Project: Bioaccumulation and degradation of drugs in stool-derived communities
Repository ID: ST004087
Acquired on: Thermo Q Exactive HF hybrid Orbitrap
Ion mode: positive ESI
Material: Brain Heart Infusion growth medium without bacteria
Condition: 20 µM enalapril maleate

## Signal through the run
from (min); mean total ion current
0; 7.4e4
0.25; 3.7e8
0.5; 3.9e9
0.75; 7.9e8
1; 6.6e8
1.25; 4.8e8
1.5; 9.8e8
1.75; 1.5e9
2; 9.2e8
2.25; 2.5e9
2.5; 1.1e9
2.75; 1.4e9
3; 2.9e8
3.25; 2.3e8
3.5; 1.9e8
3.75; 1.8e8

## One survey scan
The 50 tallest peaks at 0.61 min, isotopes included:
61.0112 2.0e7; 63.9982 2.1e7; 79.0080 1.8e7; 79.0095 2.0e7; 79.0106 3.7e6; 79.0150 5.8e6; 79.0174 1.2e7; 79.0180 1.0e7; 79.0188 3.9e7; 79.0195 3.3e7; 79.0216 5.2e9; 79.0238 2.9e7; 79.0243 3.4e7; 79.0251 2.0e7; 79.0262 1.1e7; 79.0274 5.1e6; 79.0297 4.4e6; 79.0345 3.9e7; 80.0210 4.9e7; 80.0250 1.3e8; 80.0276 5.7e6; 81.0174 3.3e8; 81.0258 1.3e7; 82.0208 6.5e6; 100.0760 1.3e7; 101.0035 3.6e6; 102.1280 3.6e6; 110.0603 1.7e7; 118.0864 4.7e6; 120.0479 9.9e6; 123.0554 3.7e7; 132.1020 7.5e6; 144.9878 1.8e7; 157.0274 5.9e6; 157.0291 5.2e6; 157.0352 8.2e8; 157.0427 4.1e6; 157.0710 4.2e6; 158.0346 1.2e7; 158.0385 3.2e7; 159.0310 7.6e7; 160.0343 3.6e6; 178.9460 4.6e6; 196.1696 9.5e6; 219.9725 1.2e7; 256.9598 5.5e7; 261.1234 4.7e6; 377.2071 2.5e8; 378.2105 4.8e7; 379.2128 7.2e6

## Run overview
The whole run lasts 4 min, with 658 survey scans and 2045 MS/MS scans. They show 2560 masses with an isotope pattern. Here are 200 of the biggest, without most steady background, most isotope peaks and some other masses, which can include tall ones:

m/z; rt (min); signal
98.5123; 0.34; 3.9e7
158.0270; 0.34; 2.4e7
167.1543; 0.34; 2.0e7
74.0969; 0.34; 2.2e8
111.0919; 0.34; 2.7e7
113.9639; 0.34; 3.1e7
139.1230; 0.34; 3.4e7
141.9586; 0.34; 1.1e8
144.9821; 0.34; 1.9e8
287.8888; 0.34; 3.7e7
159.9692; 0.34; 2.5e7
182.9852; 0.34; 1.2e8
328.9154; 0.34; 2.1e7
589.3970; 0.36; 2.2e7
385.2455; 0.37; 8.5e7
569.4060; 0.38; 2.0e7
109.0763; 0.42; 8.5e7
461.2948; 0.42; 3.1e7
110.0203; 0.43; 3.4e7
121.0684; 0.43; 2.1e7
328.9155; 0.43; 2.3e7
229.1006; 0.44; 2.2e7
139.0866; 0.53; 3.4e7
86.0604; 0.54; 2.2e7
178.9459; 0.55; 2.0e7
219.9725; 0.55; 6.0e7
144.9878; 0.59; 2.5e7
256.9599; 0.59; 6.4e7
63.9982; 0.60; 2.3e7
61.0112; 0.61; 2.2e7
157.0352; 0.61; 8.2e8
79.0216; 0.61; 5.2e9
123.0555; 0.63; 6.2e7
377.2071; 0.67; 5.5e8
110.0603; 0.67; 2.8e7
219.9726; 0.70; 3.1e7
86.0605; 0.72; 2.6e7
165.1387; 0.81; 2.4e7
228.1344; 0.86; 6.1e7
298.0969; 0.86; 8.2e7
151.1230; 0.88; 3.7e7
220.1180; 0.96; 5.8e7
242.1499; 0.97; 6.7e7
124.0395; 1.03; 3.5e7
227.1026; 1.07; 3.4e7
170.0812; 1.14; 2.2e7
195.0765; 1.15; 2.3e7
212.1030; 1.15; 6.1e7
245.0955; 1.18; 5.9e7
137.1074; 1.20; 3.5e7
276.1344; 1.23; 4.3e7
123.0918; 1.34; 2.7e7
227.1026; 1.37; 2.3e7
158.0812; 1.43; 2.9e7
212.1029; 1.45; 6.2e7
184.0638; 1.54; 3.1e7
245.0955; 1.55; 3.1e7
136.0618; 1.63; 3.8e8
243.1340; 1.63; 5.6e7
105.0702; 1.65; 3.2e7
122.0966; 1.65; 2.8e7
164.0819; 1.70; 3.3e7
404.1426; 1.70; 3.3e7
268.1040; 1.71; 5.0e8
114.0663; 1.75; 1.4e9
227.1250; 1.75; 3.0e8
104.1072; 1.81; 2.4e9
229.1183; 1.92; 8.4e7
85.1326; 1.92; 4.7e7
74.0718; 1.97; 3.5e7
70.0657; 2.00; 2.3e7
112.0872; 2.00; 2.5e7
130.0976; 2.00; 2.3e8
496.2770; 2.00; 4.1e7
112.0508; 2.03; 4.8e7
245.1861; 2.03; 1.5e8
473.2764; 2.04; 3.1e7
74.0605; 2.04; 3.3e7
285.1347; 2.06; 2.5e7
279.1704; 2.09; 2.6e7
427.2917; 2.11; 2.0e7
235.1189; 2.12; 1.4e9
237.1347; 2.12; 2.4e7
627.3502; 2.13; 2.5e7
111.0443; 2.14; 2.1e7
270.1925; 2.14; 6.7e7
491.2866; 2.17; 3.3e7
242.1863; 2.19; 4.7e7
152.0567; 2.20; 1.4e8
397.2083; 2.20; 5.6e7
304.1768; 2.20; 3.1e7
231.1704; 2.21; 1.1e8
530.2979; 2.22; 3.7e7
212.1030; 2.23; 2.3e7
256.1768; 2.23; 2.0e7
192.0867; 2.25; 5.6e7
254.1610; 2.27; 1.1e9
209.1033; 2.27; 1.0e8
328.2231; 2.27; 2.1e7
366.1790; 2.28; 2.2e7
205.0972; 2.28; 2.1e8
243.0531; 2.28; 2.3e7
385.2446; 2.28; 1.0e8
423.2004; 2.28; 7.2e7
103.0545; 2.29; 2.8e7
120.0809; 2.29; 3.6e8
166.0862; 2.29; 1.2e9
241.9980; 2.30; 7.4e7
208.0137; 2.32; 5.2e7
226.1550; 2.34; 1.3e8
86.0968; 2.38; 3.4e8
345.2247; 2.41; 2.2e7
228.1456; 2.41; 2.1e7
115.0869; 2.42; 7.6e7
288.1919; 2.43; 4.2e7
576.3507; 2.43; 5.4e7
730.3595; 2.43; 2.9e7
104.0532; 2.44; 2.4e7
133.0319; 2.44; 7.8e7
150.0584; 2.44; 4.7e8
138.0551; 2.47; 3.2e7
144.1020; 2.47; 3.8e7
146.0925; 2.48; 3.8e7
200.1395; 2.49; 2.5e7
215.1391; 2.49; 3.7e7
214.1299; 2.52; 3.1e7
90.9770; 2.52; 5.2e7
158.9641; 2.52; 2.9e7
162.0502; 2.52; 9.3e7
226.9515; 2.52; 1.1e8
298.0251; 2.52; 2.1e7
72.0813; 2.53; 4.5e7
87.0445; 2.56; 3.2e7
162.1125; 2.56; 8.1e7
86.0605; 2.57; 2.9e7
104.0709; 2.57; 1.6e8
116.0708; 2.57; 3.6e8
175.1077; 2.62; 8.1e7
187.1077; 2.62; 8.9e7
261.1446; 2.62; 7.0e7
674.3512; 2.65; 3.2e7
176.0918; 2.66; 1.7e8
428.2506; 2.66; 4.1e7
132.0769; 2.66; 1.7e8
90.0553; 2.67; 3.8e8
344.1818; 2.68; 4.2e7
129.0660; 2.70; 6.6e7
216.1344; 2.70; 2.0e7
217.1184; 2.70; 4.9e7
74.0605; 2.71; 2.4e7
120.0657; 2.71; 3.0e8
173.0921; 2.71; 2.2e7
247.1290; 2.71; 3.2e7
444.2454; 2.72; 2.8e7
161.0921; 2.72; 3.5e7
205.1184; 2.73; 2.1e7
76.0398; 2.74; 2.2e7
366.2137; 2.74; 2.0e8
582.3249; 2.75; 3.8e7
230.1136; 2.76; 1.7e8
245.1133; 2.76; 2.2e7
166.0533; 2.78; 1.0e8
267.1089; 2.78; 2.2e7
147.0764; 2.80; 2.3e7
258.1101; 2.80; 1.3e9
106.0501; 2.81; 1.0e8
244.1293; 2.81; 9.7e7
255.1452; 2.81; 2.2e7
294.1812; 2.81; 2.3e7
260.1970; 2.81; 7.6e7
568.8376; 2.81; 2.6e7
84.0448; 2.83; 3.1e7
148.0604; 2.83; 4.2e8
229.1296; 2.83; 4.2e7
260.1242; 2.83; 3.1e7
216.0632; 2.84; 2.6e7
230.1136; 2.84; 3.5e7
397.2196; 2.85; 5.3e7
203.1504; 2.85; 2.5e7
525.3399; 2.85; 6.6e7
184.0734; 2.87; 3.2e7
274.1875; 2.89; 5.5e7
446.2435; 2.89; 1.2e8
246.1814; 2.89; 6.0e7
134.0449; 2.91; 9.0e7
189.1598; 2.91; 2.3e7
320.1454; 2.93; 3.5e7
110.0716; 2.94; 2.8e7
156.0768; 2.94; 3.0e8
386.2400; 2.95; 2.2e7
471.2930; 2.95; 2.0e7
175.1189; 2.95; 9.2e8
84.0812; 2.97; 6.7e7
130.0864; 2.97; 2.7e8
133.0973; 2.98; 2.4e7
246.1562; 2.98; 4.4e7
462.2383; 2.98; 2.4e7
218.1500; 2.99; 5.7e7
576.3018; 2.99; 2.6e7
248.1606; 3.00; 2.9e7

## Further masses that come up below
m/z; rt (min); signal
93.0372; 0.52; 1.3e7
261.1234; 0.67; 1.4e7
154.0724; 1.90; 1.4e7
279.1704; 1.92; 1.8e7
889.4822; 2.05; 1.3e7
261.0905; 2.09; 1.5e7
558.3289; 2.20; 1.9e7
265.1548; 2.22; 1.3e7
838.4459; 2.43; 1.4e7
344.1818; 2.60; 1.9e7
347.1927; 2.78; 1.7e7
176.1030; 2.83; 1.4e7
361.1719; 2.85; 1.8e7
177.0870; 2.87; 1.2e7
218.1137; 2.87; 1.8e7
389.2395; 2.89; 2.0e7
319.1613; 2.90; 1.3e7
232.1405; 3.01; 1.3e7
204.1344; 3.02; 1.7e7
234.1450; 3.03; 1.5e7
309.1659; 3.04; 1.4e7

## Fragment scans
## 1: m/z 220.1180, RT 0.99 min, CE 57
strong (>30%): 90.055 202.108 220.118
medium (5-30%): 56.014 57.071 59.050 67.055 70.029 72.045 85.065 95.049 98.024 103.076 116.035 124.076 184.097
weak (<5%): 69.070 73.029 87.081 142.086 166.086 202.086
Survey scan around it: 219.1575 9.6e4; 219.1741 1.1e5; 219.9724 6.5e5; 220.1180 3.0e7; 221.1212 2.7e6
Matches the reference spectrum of pantothenic acid. Formula C9H17NO5, ion [M+H]+, structure CC(C)(CO)C(O)C(=O)NCCC(=O)O.

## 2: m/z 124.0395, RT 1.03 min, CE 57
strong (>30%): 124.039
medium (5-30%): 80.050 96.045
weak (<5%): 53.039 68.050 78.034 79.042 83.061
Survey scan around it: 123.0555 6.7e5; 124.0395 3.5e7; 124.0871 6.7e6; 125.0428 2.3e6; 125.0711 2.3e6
Neutral formula C6H5NO2 ([M+H]+); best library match nicotinic acid, SMILES O=C(O)c1cccnc1. The isomer Isonicotinic acid (O=C(O)c1ccncc1) fits about as well.

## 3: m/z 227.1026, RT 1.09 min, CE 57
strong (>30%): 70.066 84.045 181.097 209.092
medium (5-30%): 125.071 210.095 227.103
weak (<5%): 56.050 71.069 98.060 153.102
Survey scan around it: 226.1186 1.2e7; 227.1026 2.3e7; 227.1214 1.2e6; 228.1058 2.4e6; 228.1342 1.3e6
Tentatively Cyclo(Pro-Glu), O=C(O)CCC1NC(=O)C2CCCN2C1=O or a related isomer (C10H14N2O4, [M+H]+).

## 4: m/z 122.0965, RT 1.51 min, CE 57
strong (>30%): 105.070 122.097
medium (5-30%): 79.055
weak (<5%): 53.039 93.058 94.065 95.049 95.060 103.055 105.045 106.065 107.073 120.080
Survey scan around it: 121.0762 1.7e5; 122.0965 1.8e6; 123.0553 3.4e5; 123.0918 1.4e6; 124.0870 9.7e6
[M+H]+ of Phenethylamine (C8H11N); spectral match. NCCc1ccccc1 Alternative with the same formula: 3,4-Dimethylaniline (Cc1ccc(N)cc1C).

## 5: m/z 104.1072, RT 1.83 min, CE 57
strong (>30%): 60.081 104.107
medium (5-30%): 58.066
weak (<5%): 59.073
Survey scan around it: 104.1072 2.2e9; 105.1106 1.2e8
Choline, C[N+](C)(C)CCO; C5H14NO, [M]+. No standard was run. Likely class: Organonitrogen compounds.
Possible structures for C5H14NO [M]+ (probability):
- Choline, C[N+](C)(C)CCO, p=0.93
- none of these, p=0.07

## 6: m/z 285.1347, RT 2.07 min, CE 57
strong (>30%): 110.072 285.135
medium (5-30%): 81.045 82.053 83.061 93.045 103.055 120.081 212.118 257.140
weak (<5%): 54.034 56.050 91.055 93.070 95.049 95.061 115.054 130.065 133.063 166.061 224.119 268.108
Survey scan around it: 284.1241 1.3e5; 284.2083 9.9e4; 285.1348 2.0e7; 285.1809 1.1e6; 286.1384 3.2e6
Tentatively CYCLO(-HIS-PHE), O=C1NC(Cc2cnc[nH]2)C(=O)NC1Cc1ccccc1 or a related isomer (C15H16N4O2, [M+H]+). Likely class: Carboxylic acids and derivatives.

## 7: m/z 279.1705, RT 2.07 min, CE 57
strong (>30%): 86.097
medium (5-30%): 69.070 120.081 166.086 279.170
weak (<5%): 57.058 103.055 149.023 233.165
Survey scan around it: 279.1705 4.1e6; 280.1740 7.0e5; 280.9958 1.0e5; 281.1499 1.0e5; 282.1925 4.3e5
Tentatively H-Leu-Phe-OH, CC(C)CC(N)C(=O)NC(Cc1ccccc1)C(=O)O or a related isomer (C15H22N2O3, [M+H]+).

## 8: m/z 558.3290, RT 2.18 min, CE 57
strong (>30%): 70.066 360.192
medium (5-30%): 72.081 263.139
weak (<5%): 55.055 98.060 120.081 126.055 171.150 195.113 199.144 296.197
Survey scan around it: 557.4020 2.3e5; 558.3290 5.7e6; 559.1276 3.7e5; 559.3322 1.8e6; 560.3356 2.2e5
Likely CC(C)C(N)C(=O)NC(C(=O)N1CCCC1C(=O)N1CCCC1C(=O)NC(Cc1ccccc1)C(=O)O)C(C)C or a close isomer (C29H43N5O6, [M+H]+).

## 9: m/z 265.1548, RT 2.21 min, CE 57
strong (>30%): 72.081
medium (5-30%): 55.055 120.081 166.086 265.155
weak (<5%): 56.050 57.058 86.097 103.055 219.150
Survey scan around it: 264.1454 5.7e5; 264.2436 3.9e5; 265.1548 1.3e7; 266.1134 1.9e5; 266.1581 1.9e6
Putatively Valylphenylalanine (C14H20N2O3, [M+H]+): NC(C(=O)NC(Cc1ccccc1)C(=O)O)C(C)C

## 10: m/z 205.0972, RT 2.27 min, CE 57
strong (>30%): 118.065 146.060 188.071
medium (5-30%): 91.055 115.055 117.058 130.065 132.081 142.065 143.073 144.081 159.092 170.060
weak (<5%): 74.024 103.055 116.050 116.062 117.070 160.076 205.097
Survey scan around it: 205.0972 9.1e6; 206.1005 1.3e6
C11H12N2O2, seen as [M+H]+. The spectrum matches Tryptophan, NC(Cc1c[nH]c2ccccc12)C(=O)O (MSI level 2).

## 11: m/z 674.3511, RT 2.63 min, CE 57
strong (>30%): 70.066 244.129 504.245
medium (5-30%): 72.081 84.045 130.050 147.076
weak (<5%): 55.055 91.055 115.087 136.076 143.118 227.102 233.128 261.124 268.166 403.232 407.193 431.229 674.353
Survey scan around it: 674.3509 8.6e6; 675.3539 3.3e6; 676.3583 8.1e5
Tentatively CC(N)C(=O)NC(C(=O)N1CCCC1C(=O)NC(Cc1ccc(O)cc1)C(=O)N1CCCC1C(=O)NC(CCC(N)=O)C(=O)O)C(C)C or a related isomer (C32H47N7O9, [M+H]+).

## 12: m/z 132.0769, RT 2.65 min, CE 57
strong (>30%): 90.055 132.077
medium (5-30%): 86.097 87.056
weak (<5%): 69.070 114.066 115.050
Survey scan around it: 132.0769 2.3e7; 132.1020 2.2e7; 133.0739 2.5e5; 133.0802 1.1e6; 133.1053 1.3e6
[M+H]+ of C4H9N3O2, probably Creatine, CN(CC(=O)O)C(=N)N.
Possible structures for C4H9N3O2 [M+H]+ (probability):
- Creatine, CN(CC(=O)O)C(=N)N, p=0.89
- none of these, p=0.11

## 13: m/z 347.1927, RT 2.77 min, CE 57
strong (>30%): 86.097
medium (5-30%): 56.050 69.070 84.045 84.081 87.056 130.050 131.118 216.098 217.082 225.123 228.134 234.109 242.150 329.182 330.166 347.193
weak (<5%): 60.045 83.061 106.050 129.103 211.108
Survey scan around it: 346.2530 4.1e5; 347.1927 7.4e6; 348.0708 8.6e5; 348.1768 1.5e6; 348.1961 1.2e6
Tentatively Ile-Asn-Thr, CCC(C)C(N)C(=O)NC(CC(N)=O)C(=O)NC(C(=O)O)C(C)O or a related isomer (C14H26N4O6, [M+H]+).
Possible structures for C14H26N4O6 [M+H]+ (probability):
- Ile-Asn-Thr, CCC(C)C(N)C(=O)NC(CC(N)=O)C(=O)NC(C(=O)O)C(C)O, p=0.42
- Leu-Asn-Thr, CC(C)CC(N)C(=O)NC(CC(N)=O)C(=O)NC(C(=O)O)C(C)O, p=0.07
- none of these, p=0.51

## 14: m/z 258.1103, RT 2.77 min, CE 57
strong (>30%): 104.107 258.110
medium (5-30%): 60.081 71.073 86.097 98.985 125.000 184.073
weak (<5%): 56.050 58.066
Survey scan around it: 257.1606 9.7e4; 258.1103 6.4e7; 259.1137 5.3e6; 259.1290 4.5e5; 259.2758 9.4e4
[M+H]+, C8H20NO6P, C[N+](C)(C)CCOP(=O)([O-])OCC(O)CO, Glycero-3-phosphocholine [level 2]

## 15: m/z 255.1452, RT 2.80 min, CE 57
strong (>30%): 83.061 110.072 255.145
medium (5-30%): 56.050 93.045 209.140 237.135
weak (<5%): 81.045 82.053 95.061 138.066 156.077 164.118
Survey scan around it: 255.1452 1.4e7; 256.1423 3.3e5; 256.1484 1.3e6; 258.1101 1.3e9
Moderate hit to histidyl-dl-valine, CC(C)C(NC(=O)C(N)Cc1cnc[nH]1)C(=O)O; C11H18N4O3 as [M+H]+. The formula is firmer than the structure.

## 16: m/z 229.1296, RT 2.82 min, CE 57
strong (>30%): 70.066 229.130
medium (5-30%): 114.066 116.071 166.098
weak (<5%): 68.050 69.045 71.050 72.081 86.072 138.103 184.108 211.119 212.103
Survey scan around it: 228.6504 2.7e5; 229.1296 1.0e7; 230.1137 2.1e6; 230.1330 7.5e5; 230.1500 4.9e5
[M+H]+ of C9H16N4O3. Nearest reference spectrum N(delta)-(5-Methyl-4-oxo-2-imidazolin-2-yl)ornithine, CC1N=C(NCCCC(N)C(=O)O)NC1=O; the fit is partial, so an isomer is as likely. The spectrum does not separate it from Cc1[nH]c(NCCCC(N)C(=O)O)nc1O.

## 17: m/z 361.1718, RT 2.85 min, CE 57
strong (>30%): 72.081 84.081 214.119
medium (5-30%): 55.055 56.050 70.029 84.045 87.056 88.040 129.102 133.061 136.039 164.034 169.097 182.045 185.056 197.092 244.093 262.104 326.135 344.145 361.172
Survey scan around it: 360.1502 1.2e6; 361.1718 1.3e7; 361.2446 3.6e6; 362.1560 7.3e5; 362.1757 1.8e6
Tentatively Val-Asn-Glu, CC(C)C(N)C(=O)NC(CC(N)=O)C(=O)NC(CCC(=O)O)C(=O)O or a related isomer (C14H24N4O7, [M+H]+).

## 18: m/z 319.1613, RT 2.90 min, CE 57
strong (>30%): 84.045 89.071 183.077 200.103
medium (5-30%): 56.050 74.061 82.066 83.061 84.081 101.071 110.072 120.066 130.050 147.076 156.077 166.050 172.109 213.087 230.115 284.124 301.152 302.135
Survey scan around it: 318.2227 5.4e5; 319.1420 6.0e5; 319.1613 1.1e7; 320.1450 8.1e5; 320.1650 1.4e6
Tentatively Ala-Gln-Thr, CC(N)C(=O)NC(CCC(N)=O)C(=O)NC(C(=O)O)C(C)O or a related isomer (C12H22N4O6, [M+H]+). Likely class: Polypeptides.
Possible structures for C12H22N4O6 [M+H]+ (probability):
- Ala-Gln-Thr, CC(N)C(=O)NC(CCC(N)=O)C(=O)NC(C(=O)O)C(C)O, p=0.37
- none of these, p=0.63

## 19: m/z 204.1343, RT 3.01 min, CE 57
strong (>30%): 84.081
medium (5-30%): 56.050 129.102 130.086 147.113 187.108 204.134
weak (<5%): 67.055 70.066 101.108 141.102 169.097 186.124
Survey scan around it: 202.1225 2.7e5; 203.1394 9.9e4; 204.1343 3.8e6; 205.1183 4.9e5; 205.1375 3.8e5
Tentatively GK dipeptide, NCCCCC(NC(=O)CN)C(=O)O or a related isomer (C8H17N3O3, [M+H]+).

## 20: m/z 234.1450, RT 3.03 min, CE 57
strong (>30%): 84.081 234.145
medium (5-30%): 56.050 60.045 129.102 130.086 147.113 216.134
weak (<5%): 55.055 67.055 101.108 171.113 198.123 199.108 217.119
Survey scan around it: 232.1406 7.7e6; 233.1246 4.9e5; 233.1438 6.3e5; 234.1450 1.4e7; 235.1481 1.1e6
Likely Seryl-lysine, NCCCCC(NC(=O)C(N)CO)C(=O)O or a close isomer (C9H19N3O4, [M+H]+).

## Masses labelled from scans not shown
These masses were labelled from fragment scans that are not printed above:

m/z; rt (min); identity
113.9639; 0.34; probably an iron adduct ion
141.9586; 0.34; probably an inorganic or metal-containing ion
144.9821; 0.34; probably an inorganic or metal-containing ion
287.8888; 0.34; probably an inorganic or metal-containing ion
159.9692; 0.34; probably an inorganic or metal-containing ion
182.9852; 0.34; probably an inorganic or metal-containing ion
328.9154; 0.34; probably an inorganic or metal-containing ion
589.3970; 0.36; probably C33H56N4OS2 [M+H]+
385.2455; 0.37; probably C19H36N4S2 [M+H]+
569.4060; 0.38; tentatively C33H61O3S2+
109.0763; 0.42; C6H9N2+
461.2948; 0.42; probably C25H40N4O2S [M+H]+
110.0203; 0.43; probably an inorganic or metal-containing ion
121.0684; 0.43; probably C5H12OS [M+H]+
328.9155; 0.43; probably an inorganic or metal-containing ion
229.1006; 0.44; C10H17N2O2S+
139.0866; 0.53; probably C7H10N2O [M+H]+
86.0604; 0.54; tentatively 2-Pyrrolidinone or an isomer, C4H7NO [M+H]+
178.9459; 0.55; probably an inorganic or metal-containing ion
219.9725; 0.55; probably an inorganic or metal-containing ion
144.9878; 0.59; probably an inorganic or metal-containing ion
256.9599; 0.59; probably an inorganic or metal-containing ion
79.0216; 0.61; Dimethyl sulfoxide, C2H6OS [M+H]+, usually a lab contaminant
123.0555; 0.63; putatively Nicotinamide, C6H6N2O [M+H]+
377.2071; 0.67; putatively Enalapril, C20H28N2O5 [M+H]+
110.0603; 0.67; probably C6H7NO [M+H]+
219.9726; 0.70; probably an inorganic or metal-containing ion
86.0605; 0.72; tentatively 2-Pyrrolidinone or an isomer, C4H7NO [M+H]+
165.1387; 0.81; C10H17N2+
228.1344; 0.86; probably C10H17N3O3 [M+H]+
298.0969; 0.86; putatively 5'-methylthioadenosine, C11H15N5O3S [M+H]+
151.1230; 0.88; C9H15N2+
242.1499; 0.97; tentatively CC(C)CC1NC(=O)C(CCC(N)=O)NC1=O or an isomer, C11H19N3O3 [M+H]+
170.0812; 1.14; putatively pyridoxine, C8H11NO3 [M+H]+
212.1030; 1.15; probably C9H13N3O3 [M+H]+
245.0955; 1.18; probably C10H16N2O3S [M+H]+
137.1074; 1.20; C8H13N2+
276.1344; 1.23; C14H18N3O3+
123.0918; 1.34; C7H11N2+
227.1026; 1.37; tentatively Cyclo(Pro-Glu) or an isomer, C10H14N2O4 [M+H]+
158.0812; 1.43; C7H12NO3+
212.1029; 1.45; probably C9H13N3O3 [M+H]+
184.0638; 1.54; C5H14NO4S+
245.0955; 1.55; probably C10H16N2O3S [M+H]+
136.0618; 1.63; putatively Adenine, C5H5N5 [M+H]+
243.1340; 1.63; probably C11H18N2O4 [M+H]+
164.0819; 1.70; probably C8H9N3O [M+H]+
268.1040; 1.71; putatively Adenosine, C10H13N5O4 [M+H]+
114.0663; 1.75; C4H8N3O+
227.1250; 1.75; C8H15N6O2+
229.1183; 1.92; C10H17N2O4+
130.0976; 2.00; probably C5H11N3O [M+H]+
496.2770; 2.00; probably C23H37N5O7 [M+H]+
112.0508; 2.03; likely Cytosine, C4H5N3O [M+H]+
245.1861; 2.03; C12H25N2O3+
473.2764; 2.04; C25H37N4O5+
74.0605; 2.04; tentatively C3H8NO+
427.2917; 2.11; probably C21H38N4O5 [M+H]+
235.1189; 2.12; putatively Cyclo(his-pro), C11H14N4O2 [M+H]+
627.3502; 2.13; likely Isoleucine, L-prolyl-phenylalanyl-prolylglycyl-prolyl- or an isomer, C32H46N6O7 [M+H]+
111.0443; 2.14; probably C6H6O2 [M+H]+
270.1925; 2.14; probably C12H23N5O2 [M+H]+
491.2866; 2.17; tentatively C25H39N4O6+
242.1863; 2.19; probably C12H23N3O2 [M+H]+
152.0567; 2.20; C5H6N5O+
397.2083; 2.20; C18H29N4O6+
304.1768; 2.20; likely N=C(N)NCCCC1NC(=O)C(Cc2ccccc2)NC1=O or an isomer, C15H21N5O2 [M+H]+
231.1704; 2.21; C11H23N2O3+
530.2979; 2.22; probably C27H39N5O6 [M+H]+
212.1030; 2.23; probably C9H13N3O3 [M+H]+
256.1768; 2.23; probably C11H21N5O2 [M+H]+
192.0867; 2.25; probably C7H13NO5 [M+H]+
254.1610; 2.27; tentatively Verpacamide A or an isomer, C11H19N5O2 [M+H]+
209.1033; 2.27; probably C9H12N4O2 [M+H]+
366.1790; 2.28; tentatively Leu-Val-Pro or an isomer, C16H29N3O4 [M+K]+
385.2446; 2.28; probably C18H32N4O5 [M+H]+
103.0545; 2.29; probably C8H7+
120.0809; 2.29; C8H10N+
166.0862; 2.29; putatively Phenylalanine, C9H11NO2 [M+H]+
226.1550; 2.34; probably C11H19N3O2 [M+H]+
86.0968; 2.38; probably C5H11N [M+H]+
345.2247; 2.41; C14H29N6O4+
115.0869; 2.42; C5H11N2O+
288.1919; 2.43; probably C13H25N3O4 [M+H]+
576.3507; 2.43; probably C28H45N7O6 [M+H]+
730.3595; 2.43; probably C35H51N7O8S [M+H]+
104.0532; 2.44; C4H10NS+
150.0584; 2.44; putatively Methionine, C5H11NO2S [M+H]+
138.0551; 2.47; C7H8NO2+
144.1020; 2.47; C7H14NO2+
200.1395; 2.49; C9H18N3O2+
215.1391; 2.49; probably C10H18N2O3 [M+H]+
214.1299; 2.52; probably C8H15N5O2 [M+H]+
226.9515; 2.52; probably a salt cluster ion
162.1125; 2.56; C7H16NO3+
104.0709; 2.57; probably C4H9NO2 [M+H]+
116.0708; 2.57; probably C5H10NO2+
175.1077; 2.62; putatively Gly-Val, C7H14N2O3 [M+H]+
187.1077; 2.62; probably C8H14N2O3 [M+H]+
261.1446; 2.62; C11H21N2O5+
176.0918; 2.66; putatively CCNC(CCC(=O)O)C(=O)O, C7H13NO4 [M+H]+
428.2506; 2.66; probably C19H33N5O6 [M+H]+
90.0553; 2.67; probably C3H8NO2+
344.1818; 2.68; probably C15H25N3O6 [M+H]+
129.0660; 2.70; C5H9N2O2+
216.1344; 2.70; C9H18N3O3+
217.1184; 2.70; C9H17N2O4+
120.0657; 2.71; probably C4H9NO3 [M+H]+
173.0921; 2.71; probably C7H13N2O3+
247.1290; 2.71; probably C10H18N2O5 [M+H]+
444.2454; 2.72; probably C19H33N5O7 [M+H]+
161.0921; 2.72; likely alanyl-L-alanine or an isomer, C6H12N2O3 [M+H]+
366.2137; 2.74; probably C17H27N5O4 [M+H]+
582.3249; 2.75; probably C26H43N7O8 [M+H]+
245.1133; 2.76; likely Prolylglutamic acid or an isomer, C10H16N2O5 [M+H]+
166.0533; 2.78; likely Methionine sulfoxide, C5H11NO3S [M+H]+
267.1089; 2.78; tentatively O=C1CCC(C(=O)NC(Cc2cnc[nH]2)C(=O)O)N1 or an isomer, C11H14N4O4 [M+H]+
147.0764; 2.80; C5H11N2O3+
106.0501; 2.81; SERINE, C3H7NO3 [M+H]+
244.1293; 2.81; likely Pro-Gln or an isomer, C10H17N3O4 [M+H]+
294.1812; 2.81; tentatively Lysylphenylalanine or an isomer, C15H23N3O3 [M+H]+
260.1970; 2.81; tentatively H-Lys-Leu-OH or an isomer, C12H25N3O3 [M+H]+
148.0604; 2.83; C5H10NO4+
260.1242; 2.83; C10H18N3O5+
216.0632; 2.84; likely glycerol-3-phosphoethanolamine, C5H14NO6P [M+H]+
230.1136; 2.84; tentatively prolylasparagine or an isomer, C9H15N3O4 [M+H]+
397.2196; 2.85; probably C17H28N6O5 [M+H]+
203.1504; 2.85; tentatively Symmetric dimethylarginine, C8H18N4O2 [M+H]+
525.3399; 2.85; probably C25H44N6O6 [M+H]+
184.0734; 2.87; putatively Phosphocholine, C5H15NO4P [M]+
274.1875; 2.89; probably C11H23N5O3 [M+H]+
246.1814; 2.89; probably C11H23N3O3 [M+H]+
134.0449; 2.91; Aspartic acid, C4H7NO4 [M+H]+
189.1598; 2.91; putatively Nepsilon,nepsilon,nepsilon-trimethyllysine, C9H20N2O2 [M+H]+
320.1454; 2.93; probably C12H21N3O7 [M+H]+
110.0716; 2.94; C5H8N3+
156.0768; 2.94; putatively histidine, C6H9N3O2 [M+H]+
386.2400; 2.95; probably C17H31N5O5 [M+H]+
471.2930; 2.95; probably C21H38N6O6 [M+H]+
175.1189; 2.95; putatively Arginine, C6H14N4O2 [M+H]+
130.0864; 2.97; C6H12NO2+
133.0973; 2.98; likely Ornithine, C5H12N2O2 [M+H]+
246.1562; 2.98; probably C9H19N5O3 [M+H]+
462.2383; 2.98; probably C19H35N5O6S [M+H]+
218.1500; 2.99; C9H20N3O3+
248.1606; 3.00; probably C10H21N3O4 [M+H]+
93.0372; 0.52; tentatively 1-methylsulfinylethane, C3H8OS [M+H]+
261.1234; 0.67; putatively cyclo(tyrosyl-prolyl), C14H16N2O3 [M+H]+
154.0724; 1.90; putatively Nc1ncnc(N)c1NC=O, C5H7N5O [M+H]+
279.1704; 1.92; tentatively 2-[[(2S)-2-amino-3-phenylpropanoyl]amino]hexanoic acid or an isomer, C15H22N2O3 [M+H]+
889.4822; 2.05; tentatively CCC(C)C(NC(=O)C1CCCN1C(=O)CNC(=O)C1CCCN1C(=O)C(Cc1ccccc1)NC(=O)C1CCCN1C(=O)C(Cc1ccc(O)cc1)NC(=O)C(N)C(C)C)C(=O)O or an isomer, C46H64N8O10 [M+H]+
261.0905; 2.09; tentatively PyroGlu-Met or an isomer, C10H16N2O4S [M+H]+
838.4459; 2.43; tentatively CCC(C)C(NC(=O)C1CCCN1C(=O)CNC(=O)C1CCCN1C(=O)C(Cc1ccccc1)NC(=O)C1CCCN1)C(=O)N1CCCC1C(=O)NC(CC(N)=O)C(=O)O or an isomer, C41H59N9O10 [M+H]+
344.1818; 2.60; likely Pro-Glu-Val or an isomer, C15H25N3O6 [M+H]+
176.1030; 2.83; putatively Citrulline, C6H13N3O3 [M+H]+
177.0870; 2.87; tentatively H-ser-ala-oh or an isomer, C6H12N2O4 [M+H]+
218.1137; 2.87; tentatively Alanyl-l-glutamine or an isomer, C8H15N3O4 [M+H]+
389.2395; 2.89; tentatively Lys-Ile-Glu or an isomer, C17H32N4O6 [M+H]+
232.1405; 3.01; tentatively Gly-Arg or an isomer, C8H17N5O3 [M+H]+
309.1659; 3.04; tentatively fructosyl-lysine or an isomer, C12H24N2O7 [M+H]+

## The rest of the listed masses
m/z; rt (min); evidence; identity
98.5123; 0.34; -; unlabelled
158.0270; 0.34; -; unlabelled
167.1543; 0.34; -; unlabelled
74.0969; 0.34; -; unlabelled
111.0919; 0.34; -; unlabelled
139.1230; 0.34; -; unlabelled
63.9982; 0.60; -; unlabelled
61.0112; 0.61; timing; probably [M+H-H2O]+ of the molecule that gives 79.0216 (Dimethyl sulfoxide), usually a lab contaminant
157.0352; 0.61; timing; probably [2M+H]+ of the molecule that gives 79.0216 (Dimethyl sulfoxide), usually a lab contaminant
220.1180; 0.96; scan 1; putatively pantothenic acid, C9H17NO5 [M+H]+
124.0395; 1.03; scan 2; putatively nicotinic acid or an isomer, C6H5NO2 [M+H]+
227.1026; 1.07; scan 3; tentatively Cyclo(Pro-Glu) or an isomer, C10H14N2O4 [M+H]+
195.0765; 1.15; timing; probably [M+H-NH3]+ of the molecule that gives 212.1030 (C9H13N3O3)
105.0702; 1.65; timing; probably [M+H-NH3]+ of the molecule that gives 122.0966 (putatively Phenethylamine or an isomer)
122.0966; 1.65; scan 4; putatively Phenethylamine or an isomer, C8H11N [M+H]+
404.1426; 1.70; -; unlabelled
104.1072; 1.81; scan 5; Choline, C5H14NO [M]+
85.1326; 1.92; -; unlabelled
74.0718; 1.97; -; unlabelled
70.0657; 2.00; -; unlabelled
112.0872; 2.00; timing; probably [M+H-H2O]+ of the molecule that gives 130.0976 (C5H11N3O)
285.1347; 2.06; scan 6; tentatively CYCLO(-HIS-PHE) or an isomer, C15H16N4O2 [M+H]+
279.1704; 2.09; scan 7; tentatively H-Leu-Phe-OH or an isomer, C15H22N2O3 [M+H]+
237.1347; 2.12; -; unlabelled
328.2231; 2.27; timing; probably [M+H]+ of the molecule that gives 366.1790 (tentatively Leu-Val-Pro or an isomer)
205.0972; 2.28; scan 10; putatively Tryptophan, C11H12N2O2 [M+H]+
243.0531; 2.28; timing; probably [M+K]+ of the molecule that gives 205.0972 (putatively Tryptophan)
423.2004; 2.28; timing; probably [M+K]+ of the molecule that gives 385.2446 (C18H32N4O5)
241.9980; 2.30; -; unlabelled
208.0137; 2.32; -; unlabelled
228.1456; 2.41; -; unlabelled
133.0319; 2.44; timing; probably [M+H-NH3]+ of the molecule that gives 150.0584 (putatively Methionine)
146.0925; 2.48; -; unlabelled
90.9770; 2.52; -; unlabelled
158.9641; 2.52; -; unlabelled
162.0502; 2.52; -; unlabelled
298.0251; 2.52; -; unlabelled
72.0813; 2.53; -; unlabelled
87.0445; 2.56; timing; probably [M+H-NH3]+ of the molecule that gives 104.0709 (C4H9NO2)
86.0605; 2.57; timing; probably [M+H-H2O]+ of the molecule that gives 104.0709 (C4H9NO2)
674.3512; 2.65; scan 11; tentatively CC(N)C(=O)NC(C(=O)N1CCCC1C(=O)NC(Cc1ccc(O)cc1)C(=O)N1CCCC1C(=O)NC(CCC(N)=O)C(=O)O)C(C)C or an isomer, C32H47N7O9 [M+H]+
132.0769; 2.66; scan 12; likely Creatine, C4H9N3O2 [M+H]+
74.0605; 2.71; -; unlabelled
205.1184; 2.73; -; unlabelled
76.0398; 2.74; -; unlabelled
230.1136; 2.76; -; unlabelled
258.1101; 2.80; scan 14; putatively Glycero-3-phosphocholine, C8H20NO6P [M+H]+
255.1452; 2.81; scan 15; tentatively histidyl-dl-valine or an isomer, C11H18N4O3 [M+H]+
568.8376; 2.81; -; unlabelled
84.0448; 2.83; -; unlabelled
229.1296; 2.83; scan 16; tentatively N(delta)-(5-Methyl-4-oxo-2-imidazolin-2-yl)ornithine or an isomer, C9H16N4O3 [M+H]+
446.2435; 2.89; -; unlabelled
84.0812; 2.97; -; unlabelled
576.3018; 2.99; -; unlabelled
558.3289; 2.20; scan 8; likely CC(C)C(N)C(=O)NC(C(=O)N1CCCC1C(=O)N1CCCC1C(=O)NC(Cc1ccccc1)C(=O)O)C(C)C or an isomer, C29H43N5O6 [M+H]+
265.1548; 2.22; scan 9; putatively Valylphenylalanine, C14H20N2O3 [M+H]+
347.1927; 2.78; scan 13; tentatively Ile-Asn-Thr or an isomer, C14H26N4O6 [M+H]+
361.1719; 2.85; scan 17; tentatively Val-Asn-Glu or an isomer, C14H24N4O7 [M+H]+
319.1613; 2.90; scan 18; tentatively Ala-Gln-Thr or an isomer, C12H22N4O6 [M+H]+
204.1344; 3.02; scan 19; tentatively GK dipeptide or an isomer, C8H17N3O3 [M+H]+
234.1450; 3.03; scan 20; likely Seryl-lysine or an isomer, C9H19N3O4 [M+H]+

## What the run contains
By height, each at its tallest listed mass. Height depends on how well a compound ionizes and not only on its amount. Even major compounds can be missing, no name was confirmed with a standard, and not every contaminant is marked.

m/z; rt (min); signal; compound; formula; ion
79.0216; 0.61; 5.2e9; Dimethyl sulfoxide, usually a lab contaminant; C2H6OS; [M+H]+
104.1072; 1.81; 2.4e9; Choline; C5H14NO; [M]+
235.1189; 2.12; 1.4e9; putatively Cyclo(his-pro); C11H14N4O2; [M+H]+
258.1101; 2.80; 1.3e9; putatively Glycero-3-phosphocholine; C8H20NO6P; [M+H]+
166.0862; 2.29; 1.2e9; putatively Phenylalanine; C9H11NO2; [M+H]+
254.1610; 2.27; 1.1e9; tentatively Verpacamide A or an isomer; C11H19N5O2; [M+H]+
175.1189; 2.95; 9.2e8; putatively Arginine; C6H14N4O2; [M+H]+
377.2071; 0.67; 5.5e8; putatively Enalapril; C20H28N2O5; [M+H]+
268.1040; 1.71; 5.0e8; putatively Adenosine; C10H13N5O4; [M+H]+
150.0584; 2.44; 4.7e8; putatively Methionine; C5H11NO2S; [M+H]+
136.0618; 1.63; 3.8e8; putatively Adenine; C5H5N5; [M+H]+
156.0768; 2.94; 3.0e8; putatively histidine; C6H9N3O2; [M+H]+
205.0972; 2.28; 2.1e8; putatively Tryptophan; C11H12N2O2; [M+H]+
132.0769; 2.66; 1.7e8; likely Creatine; C4H9N3O2; [M+H]+
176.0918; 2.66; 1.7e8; putatively CCNC(CCC(=O)O)C(=O)O; C7H13NO4; [M+H]+
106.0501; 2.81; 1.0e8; SERINE; C3H7NO3; [M+H]+
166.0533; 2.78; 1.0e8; likely Methionine sulfoxide; C5H11NO3S; [M+H]+
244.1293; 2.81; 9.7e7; likely Pro-Gln or an isomer; C10H17N3O4; [M+H]+
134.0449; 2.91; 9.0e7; Aspartic acid; C4H7NO4; [M+H]+
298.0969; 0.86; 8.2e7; putatively 5'-methylthioadenosine; C11H15N5O3S; [M+H]+
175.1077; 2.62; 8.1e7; putatively Gly-Val; C7H14N2O3; [M+H]+
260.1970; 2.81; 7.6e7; tentatively H-Lys-Leu-OH or an isomer; C12H25N3O3; [M+H]+
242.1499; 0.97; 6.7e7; tentatively CC(C)CC1NC(=O)C(CCC(N)=O)NC1=O or an isomer; C11H19N3O3; [M+H]+
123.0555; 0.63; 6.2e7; putatively Nicotinamide; C6H6N2O; [M+H]+
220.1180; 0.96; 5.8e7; putatively pantothenic acid; C9H17NO5; [M+H]+
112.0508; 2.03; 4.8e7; likely Cytosine; C4H5N3O; [M+H]+
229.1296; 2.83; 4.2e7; tentatively N(delta)-(5-Methyl-4-oxo-2-imidazolin-2-yl)ornithine or an isomer; C9H16N4O3; [M+H]+
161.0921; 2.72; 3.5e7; likely alanyl-L-alanine or an isomer; C6H12N2O3; [M+H]+
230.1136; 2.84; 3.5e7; tentatively prolylasparagine or an isomer; C9H15N3O4; [M+H]+
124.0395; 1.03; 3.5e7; putatively nicotinic acid or an isomer; C6H5NO2; [M+H]+
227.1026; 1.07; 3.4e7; tentatively Cyclo(Pro-Glu) or an isomer; C10H14N2O4; [M+H]+
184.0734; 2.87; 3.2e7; putatively Phosphocholine; C5H15NO4P; [M]+
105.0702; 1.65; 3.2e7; putatively Phenethylamine or an isomer; C8H11N; probably [M+H-NH3]+
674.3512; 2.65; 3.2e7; tentatively CC(N)C(=O)NC(C(=O)N1CCCC1C(=O)NC(Cc1ccc(O)cc1)C(=O)N1CCCC1C(=O)NC(CCC(N)=O)C(=O)O)C(C)C or an isomer; C32H47N7O9; [M+H]+
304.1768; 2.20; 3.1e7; likely N=C(N)NCCCC1NC(=O)C(Cc2ccccc2)NC1=O or an isomer; C15H21N5O2; [M+H]+
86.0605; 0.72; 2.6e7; tentatively 2-Pyrrolidinone or an isomer; C4H7NO; [M+H]+
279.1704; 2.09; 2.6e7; tentatively H-Leu-Phe-OH or an isomer; C15H22N2O3; [M+H]+
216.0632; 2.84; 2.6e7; likely glycerol-3-phosphoethanolamine; C5H14NO6P; [M+H]+
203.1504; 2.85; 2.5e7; tentatively Symmetric dimethylarginine; C8H18N4O2; [M+H]+
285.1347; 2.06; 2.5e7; tentatively CYCLO(-HIS-PHE) or an isomer; C15H16N4O2; [M+H]+
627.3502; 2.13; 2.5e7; likely Isoleucine, L-prolyl-phenylalanyl-prolylglycyl-prolyl- or an isomer; C32H46N6O7; [M+H]+
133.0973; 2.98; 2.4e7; likely Ornithine; C5H12N2O2; [M+H]+
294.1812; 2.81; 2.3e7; tentatively Lysylphenylalanine or an isomer; C15H23N3O3; [M+H]+
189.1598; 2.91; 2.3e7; putatively Nepsilon,nepsilon,nepsilon-trimethyllysine; C9H20N2O2; [M+H]+
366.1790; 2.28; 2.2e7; tentatively Leu-Val-Pro or an isomer; C16H29N3O4; [M+K]+
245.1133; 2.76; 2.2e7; likely Prolylglutamic acid or an isomer; C10H16N2O5; [M+H]+
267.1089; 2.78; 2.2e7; tentatively O=C1CCC(C(=O)NC(Cc2cnc[nH]2)C(=O)O)N1 or an isomer; C11H14N4O4; [M+H]+
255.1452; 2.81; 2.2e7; tentatively histidyl-dl-valine or an isomer; C11H18N4O3; [M+H]+
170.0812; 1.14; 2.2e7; putatively pyridoxine; C8H11NO3; [M+H]+
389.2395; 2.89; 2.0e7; tentatively Lys-Ile-Glu or an isomer; C17H32N4O6; [M+H]+
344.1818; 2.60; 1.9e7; likely Pro-Glu-Val or an isomer; C15H25N3O6; [M+H]+
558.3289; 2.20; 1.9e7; likely CC(C)C(N)C(=O)NC(C(=O)N1CCCC1C(=O)N1CCCC1C(=O)NC(Cc1ccccc1)C(=O)O)C(C)C or an isomer; C29H43N5O6; [M+H]+
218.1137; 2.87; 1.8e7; tentatively Alanyl-l-glutamine or an isomer; C8H15N3O4; [M+H]+
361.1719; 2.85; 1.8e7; tentatively Val-Asn-Glu or an isomer; C14H24N4O7; [M+H]+
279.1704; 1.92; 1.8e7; tentatively 2-[[(2S)-2-amino-3-phenylpropanoyl]amino]hexanoic acid or an isomer; C15H22N2O3; [M+H]+
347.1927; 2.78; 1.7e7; tentatively Ile-Asn-Thr or an isomer; C14H26N4O6; [M+H]+
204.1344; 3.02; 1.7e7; tentatively GK dipeptide or an isomer; C8H17N3O3; [M+H]+
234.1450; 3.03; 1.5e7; likely Seryl-lysine or an isomer; C9H19N3O4; [M+H]+
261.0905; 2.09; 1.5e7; tentatively PyroGlu-Met or an isomer; C10H16N2O4S; [M+H]+
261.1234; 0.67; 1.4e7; putatively cyclo(tyrosyl-prolyl); C14H16N2O3; [M+H]+
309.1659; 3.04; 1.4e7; tentatively fructosyl-lysine or an isomer; C12H24N2O7; [M+H]+
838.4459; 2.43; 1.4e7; tentatively CCC(C)C(NC(=O)C1CCCN1C(=O)CNC(=O)C1CCCN1C(=O)C(Cc1ccccc1)NC(=O)C1CCCN1)C(=O)N1CCCC1C(=O)NC(CC(N)=O)C(=O)O or an isomer; C41H59N9O10; [M+H]+
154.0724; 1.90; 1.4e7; putatively Nc1ncnc(N)c1NC=O; C5H7N5O; [M+H]+
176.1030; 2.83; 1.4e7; putatively Citrulline; C6H13N3O3; [M+H]+
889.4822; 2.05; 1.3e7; tentatively CCC(C)C(NC(=O)C1CCCN1C(=O)CNC(=O)C1CCCN1C(=O)C(Cc1ccccc1)NC(=O)C1CCCN1C(=O)C(Cc1ccc(O)cc1)NC(=O)C(N)C(C)C)C(=O)O or an isomer; C46H64N8O10; [M+H]+
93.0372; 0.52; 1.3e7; tentatively 1-methylsulfinylethane; C3H8OS; [M+H]+
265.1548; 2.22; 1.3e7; putatively Valylphenylalanine; C14H20N2O3; [M+H]+
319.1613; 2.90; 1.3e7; tentatively Ala-Gln-Thr or an isomer; C12H22N4O6; [M+H]+
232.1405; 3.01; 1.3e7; tentatively Gly-Arg or an isomer; C8H17N5O3; [M+H]+
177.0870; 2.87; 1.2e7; tentatively H-ser-ala-oh or an isomer; C6H12N2O4; [M+H]+